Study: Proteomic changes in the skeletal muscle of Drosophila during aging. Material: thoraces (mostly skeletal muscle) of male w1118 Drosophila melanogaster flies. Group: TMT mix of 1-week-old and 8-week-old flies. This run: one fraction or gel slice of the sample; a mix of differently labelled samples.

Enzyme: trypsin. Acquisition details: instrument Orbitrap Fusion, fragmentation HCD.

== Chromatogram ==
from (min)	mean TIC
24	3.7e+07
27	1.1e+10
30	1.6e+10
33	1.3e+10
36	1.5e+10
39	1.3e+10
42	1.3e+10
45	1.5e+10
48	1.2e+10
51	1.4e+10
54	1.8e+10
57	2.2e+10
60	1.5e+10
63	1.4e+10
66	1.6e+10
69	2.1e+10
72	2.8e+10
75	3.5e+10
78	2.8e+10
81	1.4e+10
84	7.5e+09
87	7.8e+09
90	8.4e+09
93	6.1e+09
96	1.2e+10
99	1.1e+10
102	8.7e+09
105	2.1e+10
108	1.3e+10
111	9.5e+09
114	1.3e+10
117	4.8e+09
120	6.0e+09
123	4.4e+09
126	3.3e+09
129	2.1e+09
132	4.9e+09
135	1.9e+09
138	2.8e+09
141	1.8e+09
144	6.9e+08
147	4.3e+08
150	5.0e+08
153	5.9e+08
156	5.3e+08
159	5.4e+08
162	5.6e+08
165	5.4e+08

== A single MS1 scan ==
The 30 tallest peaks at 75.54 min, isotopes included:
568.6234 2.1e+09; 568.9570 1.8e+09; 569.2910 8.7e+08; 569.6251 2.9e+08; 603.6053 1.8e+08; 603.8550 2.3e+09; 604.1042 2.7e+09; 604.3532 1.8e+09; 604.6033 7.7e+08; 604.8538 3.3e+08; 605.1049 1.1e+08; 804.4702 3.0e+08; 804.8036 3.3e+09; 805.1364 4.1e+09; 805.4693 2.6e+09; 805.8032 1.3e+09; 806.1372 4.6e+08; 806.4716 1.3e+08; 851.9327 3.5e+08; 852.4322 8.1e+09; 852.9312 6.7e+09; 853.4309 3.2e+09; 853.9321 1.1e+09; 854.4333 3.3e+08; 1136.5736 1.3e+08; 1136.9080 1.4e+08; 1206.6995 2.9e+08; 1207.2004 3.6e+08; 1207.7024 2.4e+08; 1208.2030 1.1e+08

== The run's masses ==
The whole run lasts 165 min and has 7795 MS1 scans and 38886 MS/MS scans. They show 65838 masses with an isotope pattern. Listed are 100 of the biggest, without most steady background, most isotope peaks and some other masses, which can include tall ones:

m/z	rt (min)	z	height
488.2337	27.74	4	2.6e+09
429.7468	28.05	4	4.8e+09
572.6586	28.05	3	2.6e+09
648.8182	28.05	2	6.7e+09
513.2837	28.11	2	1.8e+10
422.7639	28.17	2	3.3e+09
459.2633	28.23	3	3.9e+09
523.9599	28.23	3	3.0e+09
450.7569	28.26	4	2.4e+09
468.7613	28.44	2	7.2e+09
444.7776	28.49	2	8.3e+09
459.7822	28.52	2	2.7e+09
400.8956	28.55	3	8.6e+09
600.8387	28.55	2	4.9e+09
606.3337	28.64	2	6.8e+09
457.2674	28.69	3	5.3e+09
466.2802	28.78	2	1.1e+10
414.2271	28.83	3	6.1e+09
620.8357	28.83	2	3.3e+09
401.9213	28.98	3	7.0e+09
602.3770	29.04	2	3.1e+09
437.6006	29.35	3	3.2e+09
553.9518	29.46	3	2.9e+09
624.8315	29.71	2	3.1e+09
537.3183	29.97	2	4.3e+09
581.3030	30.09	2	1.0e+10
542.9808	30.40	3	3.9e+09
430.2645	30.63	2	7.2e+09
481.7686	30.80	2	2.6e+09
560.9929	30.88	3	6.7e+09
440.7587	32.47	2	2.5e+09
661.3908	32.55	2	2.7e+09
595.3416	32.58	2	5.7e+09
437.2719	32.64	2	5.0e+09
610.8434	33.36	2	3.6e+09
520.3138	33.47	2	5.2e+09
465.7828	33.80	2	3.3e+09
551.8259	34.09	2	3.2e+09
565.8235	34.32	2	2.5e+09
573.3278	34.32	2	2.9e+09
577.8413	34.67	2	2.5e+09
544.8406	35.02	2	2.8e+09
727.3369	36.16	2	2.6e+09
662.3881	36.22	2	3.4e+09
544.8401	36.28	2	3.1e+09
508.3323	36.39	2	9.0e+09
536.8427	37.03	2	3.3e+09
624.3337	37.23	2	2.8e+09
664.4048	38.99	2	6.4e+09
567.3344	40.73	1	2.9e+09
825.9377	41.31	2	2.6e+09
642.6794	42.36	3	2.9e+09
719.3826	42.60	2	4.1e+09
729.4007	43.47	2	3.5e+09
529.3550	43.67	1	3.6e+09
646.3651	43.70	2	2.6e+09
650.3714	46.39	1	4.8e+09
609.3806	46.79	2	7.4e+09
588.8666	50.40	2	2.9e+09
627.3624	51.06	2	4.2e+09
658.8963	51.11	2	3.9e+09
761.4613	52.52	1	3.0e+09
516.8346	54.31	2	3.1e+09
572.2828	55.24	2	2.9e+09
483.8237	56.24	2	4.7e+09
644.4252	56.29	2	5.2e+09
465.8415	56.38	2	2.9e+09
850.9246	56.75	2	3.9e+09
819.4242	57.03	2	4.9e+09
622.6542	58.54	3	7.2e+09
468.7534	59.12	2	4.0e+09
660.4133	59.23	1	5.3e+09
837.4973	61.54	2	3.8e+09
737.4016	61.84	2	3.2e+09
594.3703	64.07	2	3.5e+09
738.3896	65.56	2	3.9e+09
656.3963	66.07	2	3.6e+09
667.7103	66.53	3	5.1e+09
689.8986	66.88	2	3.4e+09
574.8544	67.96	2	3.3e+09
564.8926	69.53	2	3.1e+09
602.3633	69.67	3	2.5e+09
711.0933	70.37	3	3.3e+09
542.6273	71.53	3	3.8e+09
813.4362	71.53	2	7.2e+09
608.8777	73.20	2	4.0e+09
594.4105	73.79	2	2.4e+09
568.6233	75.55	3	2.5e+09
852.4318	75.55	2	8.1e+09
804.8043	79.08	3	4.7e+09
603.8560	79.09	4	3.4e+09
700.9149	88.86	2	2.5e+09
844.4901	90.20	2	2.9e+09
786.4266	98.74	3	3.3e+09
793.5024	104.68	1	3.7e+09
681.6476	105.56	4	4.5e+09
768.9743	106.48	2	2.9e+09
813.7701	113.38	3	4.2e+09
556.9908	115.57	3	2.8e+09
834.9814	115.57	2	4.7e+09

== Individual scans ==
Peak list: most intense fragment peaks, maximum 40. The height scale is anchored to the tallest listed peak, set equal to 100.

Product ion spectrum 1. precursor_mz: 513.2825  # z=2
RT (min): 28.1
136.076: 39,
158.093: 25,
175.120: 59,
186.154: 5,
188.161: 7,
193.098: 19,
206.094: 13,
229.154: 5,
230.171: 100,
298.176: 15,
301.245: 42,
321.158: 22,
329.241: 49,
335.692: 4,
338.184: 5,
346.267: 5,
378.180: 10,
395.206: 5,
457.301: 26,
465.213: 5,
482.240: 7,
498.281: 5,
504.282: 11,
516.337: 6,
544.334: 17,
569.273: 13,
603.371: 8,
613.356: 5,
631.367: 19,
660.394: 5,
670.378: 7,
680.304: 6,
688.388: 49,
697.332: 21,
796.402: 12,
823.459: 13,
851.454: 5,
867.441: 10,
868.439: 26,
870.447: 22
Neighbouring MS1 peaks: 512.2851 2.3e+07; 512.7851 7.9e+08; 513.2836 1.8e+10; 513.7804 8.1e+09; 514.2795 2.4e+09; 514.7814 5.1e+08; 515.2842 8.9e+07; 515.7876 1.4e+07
Top hit: (tmt)-VQSSGYR, 0.99
Source protein: Mf5 protein (Mf, Q9VFC7)
Assignments: 175.120 y1 +R, 338.184 y2 +Y, 395.206 y3 +G, 482.240 y4 +S, 569.273 y5 +S, 697.332 y6 +Q, 329.241 b1 +(tmt)-V, 457.301 b2 +Q, 544.334 b3 +S, 631.367 b4 +S, 688.388 b5 +G, 851.454 b6 +Y, 158.093 y1-NH3, 321.158 y2-NH3, 378.180 y3-NH3, 465.213 y4-NH3, 680.304 y6-NH3, 613.356 b4-H2O, 670.378 b5-H2O, 301.245 a1, 516.337 a3, 603.371 a4, 660.394 a5, 823.459 a6, 504.282 precursor-H2O 2+, 136.076 immonium Y, 230.171 tag ion

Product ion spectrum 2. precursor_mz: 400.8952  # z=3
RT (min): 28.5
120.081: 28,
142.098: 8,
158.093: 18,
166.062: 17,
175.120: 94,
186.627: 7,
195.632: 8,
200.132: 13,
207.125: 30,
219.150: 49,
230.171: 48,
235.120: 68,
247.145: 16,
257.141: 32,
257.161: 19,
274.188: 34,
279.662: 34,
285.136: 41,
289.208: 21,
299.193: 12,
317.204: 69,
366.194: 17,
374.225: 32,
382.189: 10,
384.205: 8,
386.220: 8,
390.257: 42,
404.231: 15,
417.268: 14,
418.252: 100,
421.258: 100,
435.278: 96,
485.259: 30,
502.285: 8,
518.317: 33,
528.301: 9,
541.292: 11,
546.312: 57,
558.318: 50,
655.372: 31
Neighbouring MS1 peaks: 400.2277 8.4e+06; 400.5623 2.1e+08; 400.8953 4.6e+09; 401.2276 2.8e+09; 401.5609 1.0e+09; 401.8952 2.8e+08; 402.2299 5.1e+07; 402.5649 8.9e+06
Top hit: (tmt)-STQPHFVR, 0.99
Source protein: Myosin heavy chain, muscle (Mhc, P05661)
Assignments: 175.120 y1 +R, 274.188 y2 +V, 421.258 y3 +F, 558.318 y4 +H, 279.662 y4 2+, 655.372 y5 +P, 317.204 b1 +(tmt)-S, 418.252 b2 +T, 546.312 b3 +Q, 158.093 y1-NH3, 257.161 y2-NH3, 404.231 y3-NH3, 541.292 y4-NH3, 528.301 b3-H2O, 289.208 a1, 390.257 a2, 518.317 a3, 207.125 int PH-CO, 219.150 int FV-CO, 235.120 int PH, 247.145 int FV, 257.141 int HF-CO, 285.136 int HF, 382.189 int PHF, 384.205 int HFV, 120.081 immonium F, 230.171 tag ion

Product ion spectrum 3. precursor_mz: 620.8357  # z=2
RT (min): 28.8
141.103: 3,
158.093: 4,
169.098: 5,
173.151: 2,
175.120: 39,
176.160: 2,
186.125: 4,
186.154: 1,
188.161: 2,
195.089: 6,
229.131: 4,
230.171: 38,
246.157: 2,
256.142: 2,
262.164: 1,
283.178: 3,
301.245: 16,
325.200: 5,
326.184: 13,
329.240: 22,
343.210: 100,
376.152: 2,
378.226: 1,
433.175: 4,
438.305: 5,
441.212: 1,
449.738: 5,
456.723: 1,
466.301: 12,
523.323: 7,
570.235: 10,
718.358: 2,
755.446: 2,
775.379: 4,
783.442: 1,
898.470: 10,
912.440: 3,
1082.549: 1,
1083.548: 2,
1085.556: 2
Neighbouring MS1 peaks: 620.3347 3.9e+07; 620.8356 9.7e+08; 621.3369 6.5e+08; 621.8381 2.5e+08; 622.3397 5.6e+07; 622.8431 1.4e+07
Top hit: (tmt)-VHGPYDPAR, 0.99
Source protein: Putative ATP synthase subunit f, mitochondrial (ATPsynF, Q9W141)
Assignments: 175.120 y1 +R, 246.157 y2 +A, 343.210 y3 +P, 718.358 y6 +PYD, 775.379 y7 +G, 912.440 y8 +H, 456.723 y8 2+, 329.240 b1 +(tmt)-V, 466.301 b2 +H, 523.323 b3 +G, 783.442 b5 +PY, 898.470 b6 +D, 449.738 b6 2+, 158.093 y1-NH3, 229.131 y2-NH3, 325.200 y3-H2O, 326.184 y3-NH3, 441.212 y4-NH3, 301.245 a1, 438.305 a2, 755.446 a5, 141.103 int PA-CO, 169.098 int PA, 195.089 int HG, 376.152 int PYD, 433.175 int GPYD, 230.171 tag ion

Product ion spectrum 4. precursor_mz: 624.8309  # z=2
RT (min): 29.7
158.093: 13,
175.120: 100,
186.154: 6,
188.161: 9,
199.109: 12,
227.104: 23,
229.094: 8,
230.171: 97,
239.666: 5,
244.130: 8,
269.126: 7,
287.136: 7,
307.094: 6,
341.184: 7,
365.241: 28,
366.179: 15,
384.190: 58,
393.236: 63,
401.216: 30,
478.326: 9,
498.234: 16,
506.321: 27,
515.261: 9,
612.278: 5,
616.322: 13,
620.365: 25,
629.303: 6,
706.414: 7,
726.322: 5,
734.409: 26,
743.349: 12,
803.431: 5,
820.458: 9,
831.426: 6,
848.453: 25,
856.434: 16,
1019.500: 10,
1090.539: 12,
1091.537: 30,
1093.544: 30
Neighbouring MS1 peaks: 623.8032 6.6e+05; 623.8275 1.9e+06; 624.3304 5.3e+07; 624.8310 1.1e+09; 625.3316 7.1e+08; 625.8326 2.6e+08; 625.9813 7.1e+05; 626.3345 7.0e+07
Top hit: (tmt)-YINNNPER, 0.99
Source protein: Bent, isoform F (bt, D1YSG0)
Assignments: 175.120 y1 +R, 401.216 y3 +PE, 515.261 y4 +N, 629.303 y5 +N, 743.349 y6 +N, 856.434 y7 +I, 393.236 b1 +(tmt)-Y, 506.321 b2 +I, 620.365 b3 +N, 734.409 b4 +N, 848.453 b5 +N, 158.093 y1-NH3, 287.136 y2-NH3, 384.190 y3-NH3, 498.234 y4-NH3, 612.278 y5-NH3, 726.322 y6-NH3, 831.426 b5-NH3, 365.241 a1, 478.326 a2, 706.414 a4, 820.458 a5, 616.322 precursor-NH3 2+, 199.109 int PE-CO, 227.104 int PE, 229.094 int NN, 230.171 tag ion

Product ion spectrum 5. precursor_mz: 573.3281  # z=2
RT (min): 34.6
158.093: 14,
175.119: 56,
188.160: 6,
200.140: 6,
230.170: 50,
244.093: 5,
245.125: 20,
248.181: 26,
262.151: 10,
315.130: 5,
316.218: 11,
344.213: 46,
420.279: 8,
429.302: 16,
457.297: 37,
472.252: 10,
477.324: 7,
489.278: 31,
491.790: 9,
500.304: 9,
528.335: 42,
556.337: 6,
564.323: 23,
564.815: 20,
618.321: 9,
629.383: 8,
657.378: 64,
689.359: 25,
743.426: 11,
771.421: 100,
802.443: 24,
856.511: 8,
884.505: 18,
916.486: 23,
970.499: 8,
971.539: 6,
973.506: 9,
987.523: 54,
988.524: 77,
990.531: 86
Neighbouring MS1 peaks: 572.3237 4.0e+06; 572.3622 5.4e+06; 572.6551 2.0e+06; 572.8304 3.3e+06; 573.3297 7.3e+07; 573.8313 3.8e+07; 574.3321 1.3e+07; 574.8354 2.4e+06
Top hit: (tmt)-NLAENISR, 0.99
Source protein: Glycogen phosphorylase (Glyp, Q9XTL9)
Assignments: 175.119 y1 +R, 262.151 y2 +S, 489.278 y4 +NI, 618.321 y5 +E, 689.359 y6 +A, 802.443 y7 +L, 344.213 b1 +(tmt)-N, 457.297 b2 +L, 528.335 b3 +A, 657.378 b4 +E, 771.421 b5 +N, 884.505 b6 +I, 971.539 b7 +S, 158.093 y1-NH3, 245.125 y2-NH3, 472.252 y4-NH3, 316.218 a1, 429.302 a2, 629.383 a4, 743.426 a5, 856.511 a6, 564.323 precursor-H2O 2+, 564.815 precursor-NH3 2+, 244.093 int EN, 315.130 int AEN, 230.170 tag ion

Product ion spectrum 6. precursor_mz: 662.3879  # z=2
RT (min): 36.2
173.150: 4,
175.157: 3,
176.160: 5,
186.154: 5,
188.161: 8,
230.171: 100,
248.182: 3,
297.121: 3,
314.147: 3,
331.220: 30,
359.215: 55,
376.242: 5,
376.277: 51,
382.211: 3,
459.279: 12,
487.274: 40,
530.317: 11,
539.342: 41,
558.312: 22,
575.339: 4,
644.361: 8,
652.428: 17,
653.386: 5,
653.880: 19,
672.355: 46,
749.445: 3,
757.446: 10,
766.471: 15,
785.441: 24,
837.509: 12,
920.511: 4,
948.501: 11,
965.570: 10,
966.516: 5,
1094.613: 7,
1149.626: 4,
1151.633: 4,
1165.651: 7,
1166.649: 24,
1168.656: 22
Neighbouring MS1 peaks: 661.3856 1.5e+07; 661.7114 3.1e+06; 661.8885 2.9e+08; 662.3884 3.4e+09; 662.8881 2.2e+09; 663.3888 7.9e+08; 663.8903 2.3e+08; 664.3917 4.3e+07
Top hit: (tmt)-EQANLYK(tmt), 0.99
Source protein: 2-oxoglutarate dehydrogenase, mitochondrial (Ogdh1, A8JNU6)
Assignments: 376.277 y1 +K(tmt), 539.342 y2 +Y, 652.428 y3 +L, 766.471 y4 +N, 837.509 y5 +A, 965.570 y6 +Q, 359.215 b1 +(tmt)-E, 487.274 b2 +Q, 558.312 b3 +A, 672.355 b4 +N, 785.441 b5 +L, 948.501 b6 +Y, 749.445 y4-NH3, 331.220 a1, 459.279 a2, 530.317 a3, 644.361 a4, 757.446 a5, 920.511 a6, 653.386 precursor-H2O 2+, 653.880 precursor-NH3 2+, 314.147 int QAN, 230.171 tag ion

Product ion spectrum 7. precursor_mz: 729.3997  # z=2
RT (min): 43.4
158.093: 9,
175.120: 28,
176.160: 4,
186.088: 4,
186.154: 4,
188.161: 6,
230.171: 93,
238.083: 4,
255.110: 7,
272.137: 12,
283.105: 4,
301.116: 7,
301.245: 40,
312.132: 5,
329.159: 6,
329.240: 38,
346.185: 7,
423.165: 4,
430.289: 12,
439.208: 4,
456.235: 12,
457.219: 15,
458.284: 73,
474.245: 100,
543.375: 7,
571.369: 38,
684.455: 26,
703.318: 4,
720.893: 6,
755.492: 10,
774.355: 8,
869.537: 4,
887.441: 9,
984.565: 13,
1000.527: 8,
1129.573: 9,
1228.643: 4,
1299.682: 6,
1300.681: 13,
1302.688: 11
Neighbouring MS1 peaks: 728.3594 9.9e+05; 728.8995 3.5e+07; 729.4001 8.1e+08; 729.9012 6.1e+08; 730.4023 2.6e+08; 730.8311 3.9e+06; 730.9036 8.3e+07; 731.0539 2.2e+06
Top hit: (tmt)-VEIIANDQGNR, 0.99
Source protein: Endoplasmic reticulum chaperone BiP (Hsc70-3, P29844) (or a close relative)
Assignments: 175.120 y1 +R, 346.185 y3 +GN, 474.245 y4 +Q, 703.318 y6 +ND, 774.355 y7 +A, 887.441 y8 +I, 1000.527 y9 +I, 1129.573 y10 +E, 329.240 b1 +(tmt)-V, 458.284 b2 +E, 571.369 b3 +I, 684.455 b4 +I, 755.492 b5 +A, 869.537 b6 +N, 984.565 b7 +D, 158.093 y1-NH3, 272.137 y2-NH3, 329.159 y3-NH3, 456.235 y4-H2O, 457.219 y4-NH3, 301.245 a1, 430.289 a2, 543.375 a3, 720.893 precursor-NH3 2+, 186.088 int AN, 301.116 int AND, 230.171 tag ion

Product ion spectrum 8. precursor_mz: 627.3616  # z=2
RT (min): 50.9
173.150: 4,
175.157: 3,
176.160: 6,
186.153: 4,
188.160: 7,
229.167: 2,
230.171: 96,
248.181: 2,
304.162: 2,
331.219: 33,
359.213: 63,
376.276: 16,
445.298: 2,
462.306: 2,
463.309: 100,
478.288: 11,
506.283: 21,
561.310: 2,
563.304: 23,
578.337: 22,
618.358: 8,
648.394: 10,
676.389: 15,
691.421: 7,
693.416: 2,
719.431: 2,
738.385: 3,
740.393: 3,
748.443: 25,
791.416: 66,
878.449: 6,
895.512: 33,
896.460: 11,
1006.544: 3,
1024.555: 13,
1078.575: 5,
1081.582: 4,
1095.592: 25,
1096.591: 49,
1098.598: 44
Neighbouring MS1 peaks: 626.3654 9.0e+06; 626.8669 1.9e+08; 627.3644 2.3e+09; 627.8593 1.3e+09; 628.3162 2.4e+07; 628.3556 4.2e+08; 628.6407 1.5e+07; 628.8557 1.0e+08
Top hit: (tmt)-EFGLDSK(tmt), 0.99
Source protein: fumarate hydratase (Fum1, Q8SXM1)
Assignments: 376.276 y1 +K(tmt), 463.309 y2 +S, 578.337 y3 +D, 691.421 y4 +L, 748.443 y5 +G, 895.512 y6 +F, 359.213 b1 +(tmt)-E, 506.283 b2 +F, 563.304 b3 +G, 676.389 b4 +L, 791.416 b5 +D, 878.449 b6 +S, 445.298 y2-H2O, 561.310 y3-NH3, 331.219 a1, 478.288 a2, 648.394 a4, 618.358 precursor-H2O 2+, 230.171 tag ion

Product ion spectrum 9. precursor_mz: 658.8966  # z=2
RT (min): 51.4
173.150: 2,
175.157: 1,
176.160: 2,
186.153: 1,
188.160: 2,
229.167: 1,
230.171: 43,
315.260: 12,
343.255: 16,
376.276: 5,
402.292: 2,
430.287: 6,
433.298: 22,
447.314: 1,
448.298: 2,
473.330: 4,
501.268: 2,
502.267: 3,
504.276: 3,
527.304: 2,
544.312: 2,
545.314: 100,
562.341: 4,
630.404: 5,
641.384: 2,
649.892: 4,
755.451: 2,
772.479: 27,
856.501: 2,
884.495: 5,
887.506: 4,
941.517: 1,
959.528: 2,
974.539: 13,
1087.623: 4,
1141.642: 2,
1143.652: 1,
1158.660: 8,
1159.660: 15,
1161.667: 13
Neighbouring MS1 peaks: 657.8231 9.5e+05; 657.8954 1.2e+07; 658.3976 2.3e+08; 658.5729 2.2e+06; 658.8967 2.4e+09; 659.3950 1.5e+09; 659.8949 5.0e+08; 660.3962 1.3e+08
Top hit: (tmt)-LSDIPEGK(tmt), 0.99
Source protein: Cytochrome b-c1 complex subunit Rieske, mitochondrial (RFeSP, Q9VQ29)
Assignments: 376.276 y1 +K(tmt), 433.298 y2 +G, 562.341 y3 +E, 772.479 y5 +IP, 887.506 y6 +D, 974.539 y7 +S, 343.255 b1 +(tmt)-L, 430.287 b2 +S, 545.314 b3 +D, 755.451 b5 +IP, 884.495 b6 +E, 941.517 b7 +G, 641.384 y4-H2O, 527.304 b3-H2O, 315.260 a1, 402.292 a2, 856.501 a6, 649.892 precursor-H2O 2+, 230.171 tag ion

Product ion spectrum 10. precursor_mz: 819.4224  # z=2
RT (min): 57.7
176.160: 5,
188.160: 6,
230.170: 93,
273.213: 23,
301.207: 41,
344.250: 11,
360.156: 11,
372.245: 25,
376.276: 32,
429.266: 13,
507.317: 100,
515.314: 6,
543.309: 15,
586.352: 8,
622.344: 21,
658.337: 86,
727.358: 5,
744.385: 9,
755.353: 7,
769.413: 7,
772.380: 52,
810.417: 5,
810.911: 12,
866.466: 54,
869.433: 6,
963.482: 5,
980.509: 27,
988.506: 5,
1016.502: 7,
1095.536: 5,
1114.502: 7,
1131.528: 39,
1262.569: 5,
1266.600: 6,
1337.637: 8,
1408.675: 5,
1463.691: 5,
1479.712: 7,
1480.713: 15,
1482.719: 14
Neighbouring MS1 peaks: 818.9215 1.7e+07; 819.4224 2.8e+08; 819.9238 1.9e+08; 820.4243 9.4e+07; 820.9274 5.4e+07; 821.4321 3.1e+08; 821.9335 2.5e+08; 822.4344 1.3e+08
Top hit: (tmt)-AAGNDNPFDMK(tmt), 0.99
Source protein: RH49324p (COX5B, Q86NN8)
Assignments: 376.276 y1 +K(tmt), 507.317 y2 +M, 622.344 y3 +D, 769.413 y4 +F, 866.466 y5 +P, 980.509 y6 +N, 1095.536 y7 +D, 1266.600 y9 +GN, 1337.637 y10 +A, 301.207 b1 +(tmt)-A, 372.245 b2 +A, 429.266 b3 +G, 543.309 b4 +N, 658.337 b5 +D, 772.380 b6 +N, 869.433 b7 +P, 1016.502 b8 +F, 1131.528 b9 +D, 1262.569 b10 +M, 963.482 y6-NH3, 755.353 b6-NH3, 1114.502 b9-NH3, 273.213 a1, 344.250 a2, 515.314 a4, 744.385 a6, 988.506 a8, 810.417 precursor-H2O 2+, 810.911 precursor-NH3 2+, 360.156 int PFD, 230.170 tag ion

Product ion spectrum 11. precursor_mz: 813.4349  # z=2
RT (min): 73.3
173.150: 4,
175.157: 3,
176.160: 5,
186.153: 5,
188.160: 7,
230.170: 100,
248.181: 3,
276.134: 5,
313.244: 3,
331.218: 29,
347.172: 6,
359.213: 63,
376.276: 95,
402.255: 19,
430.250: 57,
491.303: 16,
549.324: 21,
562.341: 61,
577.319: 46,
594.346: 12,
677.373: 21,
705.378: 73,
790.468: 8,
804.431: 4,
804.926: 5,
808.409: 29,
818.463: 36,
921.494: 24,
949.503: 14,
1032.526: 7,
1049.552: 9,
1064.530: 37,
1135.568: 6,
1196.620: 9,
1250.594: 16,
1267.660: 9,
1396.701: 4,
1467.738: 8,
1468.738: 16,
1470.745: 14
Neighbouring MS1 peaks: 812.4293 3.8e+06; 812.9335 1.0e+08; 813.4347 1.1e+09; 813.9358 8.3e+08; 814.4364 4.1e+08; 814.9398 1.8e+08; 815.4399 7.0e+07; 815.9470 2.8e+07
Top hit: (tmt)-EAFQLMDADK(tmt), 0.99
Source protein: Myosin regulatory light chain 2 (Mlc2, P18432)
Assignments: 376.276 y1 +K(tmt), 491.303 y2 +D, 562.341 y3 +A, 677.373 y4 +D, 808.409 y5 +M, 921.494 y6 +L, 1049.552 y7 +Q, 1196.620 y8 +F, 1267.660 y9 +A, 359.213 b1 +(tmt)-E, 430.250 b2 +A, 577.319 b3 +F, 705.378 b4 +Q, 818.463 b5 +L, 949.503 b6 +M, 1064.530 b7 +D, 1135.568 b8 +A, 1250.594 b9 +D, 1032.526 y7-NH3, 331.218 a1, 402.255 a2, 549.324 a3, 790.468 a5, 804.431 precursor-H2O 2+, 804.926 precursor-NH3 2+, 276.134 int FQ, 347.172 int AFQ, 230.170 tag ion

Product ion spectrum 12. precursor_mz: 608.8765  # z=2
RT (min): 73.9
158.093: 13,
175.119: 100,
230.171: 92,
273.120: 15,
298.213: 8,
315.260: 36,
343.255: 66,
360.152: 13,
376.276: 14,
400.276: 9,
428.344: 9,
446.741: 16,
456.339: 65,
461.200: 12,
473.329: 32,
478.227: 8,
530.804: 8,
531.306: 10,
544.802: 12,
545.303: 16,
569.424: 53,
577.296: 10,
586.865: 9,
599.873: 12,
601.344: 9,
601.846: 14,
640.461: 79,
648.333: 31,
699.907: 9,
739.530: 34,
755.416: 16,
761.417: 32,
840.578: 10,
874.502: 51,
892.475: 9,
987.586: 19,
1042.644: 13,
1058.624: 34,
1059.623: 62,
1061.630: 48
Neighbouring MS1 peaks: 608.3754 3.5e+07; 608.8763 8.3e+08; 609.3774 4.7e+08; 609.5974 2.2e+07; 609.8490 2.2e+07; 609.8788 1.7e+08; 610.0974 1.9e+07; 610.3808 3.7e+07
Top hit: (tmt)-LLIAVTSDR, 0.99
Source protein: ATP synthase subunit gamma, mitochondrial (ATPsyngamma, O01666)
Assignments: 175.119 y1 +R, 478.227 y4 +TSD, 577.296 y5 +V, 648.333 y6 +A, 761.417 y7 +I, 874.502 y8 +L, 343.255 b1 +(tmt)-L, 456.339 b2 +L, 569.424 b3 +I, 640.461 b4 +A, 739.530 b5 +V, 840.578 b6 +T, 1042.644 b8 +SD, 158.093 y1-NH3, 273.120 y2-NH3, 360.152 y3-NH3, 461.200 y4-NH3, 315.260 a1, 428.344 a2, 599.873 precursor-H2O 2+, 298.213 int LIA, 230.171 tag ion

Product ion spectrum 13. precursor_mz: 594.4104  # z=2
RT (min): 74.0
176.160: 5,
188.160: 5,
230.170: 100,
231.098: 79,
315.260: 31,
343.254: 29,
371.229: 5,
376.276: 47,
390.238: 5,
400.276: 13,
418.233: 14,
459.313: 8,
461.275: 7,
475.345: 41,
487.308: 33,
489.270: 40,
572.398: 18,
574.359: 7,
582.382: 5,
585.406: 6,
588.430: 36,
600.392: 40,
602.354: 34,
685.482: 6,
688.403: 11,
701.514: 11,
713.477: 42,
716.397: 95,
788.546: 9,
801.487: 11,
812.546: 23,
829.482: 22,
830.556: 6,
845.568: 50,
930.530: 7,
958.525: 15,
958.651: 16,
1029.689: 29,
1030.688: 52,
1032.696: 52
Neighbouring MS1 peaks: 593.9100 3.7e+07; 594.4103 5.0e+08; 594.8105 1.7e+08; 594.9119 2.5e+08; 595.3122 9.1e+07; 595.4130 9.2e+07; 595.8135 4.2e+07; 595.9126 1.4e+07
Top hit: (tmt)-IGSIIVK(tmt), 0.90; or (tmt)-LGSLLVK(tmt), 0.10
Mass alone cannot separate the I and L versions.
Source protein: Apolipophorins (apolpp, Q9V496)
Assignments, assuming the first: 376.276 y1 +K(tmt), 475.345 y2 +V, 588.430 y3 +I, 701.514 y4 +I, 788.546 y5 +S, 845.568 y6 +G, 343.254 b1 +(tmt)-I, 400.276 b2 +G, 487.308 b3 +S, 600.392 b4 +I, 713.477 b5 +I, 812.546 b6 +V, 582.382 b4-H2O, 315.260 a1, 459.313 a3, 572.398 a4, 685.482 a5, 585.406 precursor-H2O 2+, 371.229 int GSII, 230.170 tag ion

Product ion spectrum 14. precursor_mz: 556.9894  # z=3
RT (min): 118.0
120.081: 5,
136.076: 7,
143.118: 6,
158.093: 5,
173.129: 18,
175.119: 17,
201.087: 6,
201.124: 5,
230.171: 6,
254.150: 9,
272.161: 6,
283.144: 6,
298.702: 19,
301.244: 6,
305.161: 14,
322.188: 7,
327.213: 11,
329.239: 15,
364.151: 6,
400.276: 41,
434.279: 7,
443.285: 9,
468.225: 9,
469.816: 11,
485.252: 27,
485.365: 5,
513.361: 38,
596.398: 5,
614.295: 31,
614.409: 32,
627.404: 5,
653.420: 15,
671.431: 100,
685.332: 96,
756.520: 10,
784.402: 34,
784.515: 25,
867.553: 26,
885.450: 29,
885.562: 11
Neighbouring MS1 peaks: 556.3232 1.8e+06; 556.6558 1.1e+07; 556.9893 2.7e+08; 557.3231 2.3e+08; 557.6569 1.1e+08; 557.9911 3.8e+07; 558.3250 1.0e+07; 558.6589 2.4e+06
Top hit: (tmt)-VALTGLTVAEYFR, 0.99
Source protein: ATP synthase subunit beta, mitochondrial (ATPsynbeta, Q05825)
Assignments: 175.119 y1 +R, 322.188 y2 +F, 485.252 y3 +Y, 614.295 y4 +E, 685.332 y5 +A, 784.402 y6 +V, 885.450 y7 +T, 329.239 b1 +(tmt)-V, 400.276 b2 +A, 513.361 b3 +L, 614.409 b4 +T, 671.431 b5 +G, 784.515 b6 +L, 885.562 b7 +T, 158.093 y1-NH3, 305.161 y2-NH3, 468.225 y3-NH3, 596.398 b4-H2O, 653.420 b5-H2O, 867.553 b7-H2O, 301.244 a1, 485.365 a3, 756.520 a6, 173.129 int TV-CO, 201.087 int AE, 201.124 int TV, 254.150 int LTG-H2O, 272.161 int LTG, 364.151 int AEY, 120.081 immonium F, 136.076 immonium Y, 230.171 tag ion

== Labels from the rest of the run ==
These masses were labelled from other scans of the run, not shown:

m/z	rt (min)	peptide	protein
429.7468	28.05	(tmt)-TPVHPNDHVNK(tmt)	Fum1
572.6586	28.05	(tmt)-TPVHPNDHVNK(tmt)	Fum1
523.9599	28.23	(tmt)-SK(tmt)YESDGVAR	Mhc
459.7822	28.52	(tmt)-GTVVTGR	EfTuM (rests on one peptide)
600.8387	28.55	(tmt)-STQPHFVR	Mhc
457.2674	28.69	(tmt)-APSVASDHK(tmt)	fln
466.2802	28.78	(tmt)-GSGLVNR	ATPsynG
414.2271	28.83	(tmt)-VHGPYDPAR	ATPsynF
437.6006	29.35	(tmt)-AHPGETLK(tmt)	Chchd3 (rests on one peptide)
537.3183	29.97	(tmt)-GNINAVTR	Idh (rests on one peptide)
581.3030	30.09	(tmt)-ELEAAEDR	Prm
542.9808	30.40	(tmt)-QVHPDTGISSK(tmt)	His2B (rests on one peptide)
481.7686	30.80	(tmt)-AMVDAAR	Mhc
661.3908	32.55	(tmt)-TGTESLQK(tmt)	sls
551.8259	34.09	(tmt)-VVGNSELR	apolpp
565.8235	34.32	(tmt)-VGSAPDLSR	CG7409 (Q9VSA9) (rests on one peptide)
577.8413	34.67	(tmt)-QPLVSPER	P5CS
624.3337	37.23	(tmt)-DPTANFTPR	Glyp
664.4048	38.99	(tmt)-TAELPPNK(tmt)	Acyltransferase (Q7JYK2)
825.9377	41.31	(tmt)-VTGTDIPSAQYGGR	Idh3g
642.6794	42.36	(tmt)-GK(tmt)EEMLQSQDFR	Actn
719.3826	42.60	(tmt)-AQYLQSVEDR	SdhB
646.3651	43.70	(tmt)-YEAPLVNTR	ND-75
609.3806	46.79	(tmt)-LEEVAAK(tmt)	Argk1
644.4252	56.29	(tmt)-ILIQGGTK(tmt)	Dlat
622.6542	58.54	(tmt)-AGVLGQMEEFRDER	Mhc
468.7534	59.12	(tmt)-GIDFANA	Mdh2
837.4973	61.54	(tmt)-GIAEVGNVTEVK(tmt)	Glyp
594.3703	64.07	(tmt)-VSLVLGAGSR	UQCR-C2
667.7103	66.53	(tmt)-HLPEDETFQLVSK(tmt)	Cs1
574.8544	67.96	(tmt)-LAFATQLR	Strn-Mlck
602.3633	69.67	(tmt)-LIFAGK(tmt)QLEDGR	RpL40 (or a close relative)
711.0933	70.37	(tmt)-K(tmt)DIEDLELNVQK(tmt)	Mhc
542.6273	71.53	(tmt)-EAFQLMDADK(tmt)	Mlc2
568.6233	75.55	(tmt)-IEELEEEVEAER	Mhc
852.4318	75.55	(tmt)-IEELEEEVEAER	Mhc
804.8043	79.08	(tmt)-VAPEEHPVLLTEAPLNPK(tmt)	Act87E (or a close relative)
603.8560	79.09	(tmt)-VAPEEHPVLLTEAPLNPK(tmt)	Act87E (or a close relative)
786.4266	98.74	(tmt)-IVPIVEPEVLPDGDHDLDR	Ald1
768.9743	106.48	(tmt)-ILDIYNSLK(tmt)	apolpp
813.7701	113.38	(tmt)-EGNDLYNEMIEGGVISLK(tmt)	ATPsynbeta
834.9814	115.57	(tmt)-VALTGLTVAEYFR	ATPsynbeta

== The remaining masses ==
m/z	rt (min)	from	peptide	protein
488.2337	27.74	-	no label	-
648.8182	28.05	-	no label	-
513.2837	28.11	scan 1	(tmt)-VQSSGYR	Mf5 protein (Q9VFC7)
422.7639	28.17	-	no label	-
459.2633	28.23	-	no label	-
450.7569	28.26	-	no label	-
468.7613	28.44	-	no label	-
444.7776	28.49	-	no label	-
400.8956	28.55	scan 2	(tmt)-STQPHFVR	Mhc
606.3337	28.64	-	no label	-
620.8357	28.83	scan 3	(tmt)-VHGPYDPAR	ATPsynF
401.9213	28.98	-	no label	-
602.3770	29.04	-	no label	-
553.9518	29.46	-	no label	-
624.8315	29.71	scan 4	(tmt)-YINNNPER	Bent, isoform F (D1YSG0)
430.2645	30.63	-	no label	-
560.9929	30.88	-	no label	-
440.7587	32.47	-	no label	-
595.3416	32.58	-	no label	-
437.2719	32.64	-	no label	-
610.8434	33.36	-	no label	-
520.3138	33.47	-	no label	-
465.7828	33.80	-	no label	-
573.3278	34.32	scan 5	(tmt)-NLAENISR	Glyp
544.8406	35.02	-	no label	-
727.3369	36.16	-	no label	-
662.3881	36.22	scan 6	(tmt)-EQANLYK(tmt)	Ogdh1
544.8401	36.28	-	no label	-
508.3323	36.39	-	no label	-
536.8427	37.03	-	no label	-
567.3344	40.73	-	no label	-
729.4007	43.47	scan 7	(tmt)-VEIIANDQGNR	Hsc70-3 (or a close relative)
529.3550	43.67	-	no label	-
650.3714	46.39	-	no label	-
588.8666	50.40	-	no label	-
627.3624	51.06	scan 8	(tmt)-EFGLDSK(tmt)	Fum1
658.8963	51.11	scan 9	(tmt)-LSDIPEGK(tmt)	RFeSP
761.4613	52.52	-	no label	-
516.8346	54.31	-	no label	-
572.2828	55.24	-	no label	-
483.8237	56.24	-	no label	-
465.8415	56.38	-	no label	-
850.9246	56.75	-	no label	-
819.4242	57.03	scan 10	(tmt)-AAGNDNPFDMK(tmt)	COX5B
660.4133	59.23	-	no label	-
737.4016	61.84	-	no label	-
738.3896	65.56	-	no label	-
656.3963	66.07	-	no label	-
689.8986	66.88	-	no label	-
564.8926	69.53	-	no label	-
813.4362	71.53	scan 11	(tmt)-EAFQLMDADK(tmt)	Mlc2
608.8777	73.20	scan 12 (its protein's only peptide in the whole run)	(tmt)-LLIAVTSDR	ATPsyngamma (rests on one peptide)
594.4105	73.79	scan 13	(tmt)-IGSIIVK(tmt)	apolpp
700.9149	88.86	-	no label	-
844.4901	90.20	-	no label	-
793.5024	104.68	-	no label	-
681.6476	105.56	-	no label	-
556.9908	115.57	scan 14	(tmt)-VALTGLTVAEYFR	ATPsynbeta

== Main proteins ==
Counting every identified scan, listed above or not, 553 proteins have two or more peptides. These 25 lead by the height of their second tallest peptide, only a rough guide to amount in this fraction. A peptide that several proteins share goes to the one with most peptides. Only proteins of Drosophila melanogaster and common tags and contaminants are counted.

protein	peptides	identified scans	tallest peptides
Myosin heavy chain, muscle (Mhc, P05661)	49	370	8.6e+09 8.1e+09 7.2e+09
ATP synthase subunit beta, mitochondrial (ATPsynbeta, Q05825)	12	428	7.7e+09 4.7e+09 4.2e+09
Apolipophorins (apolpp, Q9V496)	18	36	3.2e+09 2.9e+09 2.4e+09
Glycogen phosphorylase (Glyp, Q9XTL9)	12	36	3.8e+09 2.9e+09 2.8e+09
fumarate hydratase (Fum1, Q8SXM1)	3	9	4.2e+09 2.6e+09 2.2e+07
2-oxoglutarate dehydrogenase, mitochondrial (Ogdh1, A8JNU6)	6	50	3.4e+09 2.4e+09 2.4e+08
Stretchin-Mlck, isoform R (Strn-Mlck, A1ZA73)	11	48	3.3e+09 2.3e+09 1.2e+09
Bent, isoform F (bt, D1YSG0)	37	101	3.1e+09 2.2e+09 1.6e+09
Superoxide dismutase [Cu-Zn] (Sod1, P61851)	2	7	2.2e+09 2.0e+09
Isocitrate dehydrogenase (NAD(+)) 3 non-catalytic subunit gamma, isoform A (Idh3g, Q8MT18)	5	20	2.6e+09 1.9e+09 8.8e+07
Paramyosin, long form (Prm, P35415)	11	30	1.0e+10 1.8e+09 1.5e+09
Enolase (Eno, P15007)	5	26	2.4e+09 1.8e+09 4.5e+07
Alpha-actinin, sarcomeric (Actn, P18091)	9	111	2.9e+09 1.7e+09 1.2e+08
AT02348p (UQCR-C2, Q9VV75)	9	24	3.5e+09 1.7e+09 2.1e+08
Titin (sls, Q9I7U4)	45	125	2.7e+09 1.4e+09 1.1e+09
Fructose-bisphosphate aldolase (Ald1, P07764)	5	93	3.3e+09 1.4e+09 3.7e+07
Sodium/potassium-transporting ATPase subunit alpha (Atpalpha, P13607)	10	92	2.4e+09 1.4e+09 7.7e+08
LP08340p (A9UNH0)	2	9	1.4e+09 1.3e+09
RH49324p (COX5B, Q86NN8)	3	135	4.9e+09 1.0e+09 1.1e+08
NADH-ubiquinone oxidoreductase 75 kDa subunit, mitochondrial (ND-75, Q94511)	3	15	2.6e+09 9.1e+08 7.1e+07
Short stop, isoform H (shot, A1Z9J3)	21	47	9.9e+08 8.7e+08 7.5e+08
Endoplasmic reticulum chaperone BiP (Hsc70-3, P29844)	5	14	3.5e+09 8.4e+08 3.7e+08
Large ribosomal subunit protein uL4 (RpL4, P09180)	4	11	1.7e+09 8.2e+08 2.5e+08
ATP-dependent 6-phosphofructokinase (Pfk, P52034)	6	63	1.9e+09 8.1e+08 6.2e+07
Annexin B9 (AnxB9, P22464)	4	7	9.4e+08 8.1e+08 7.0e+08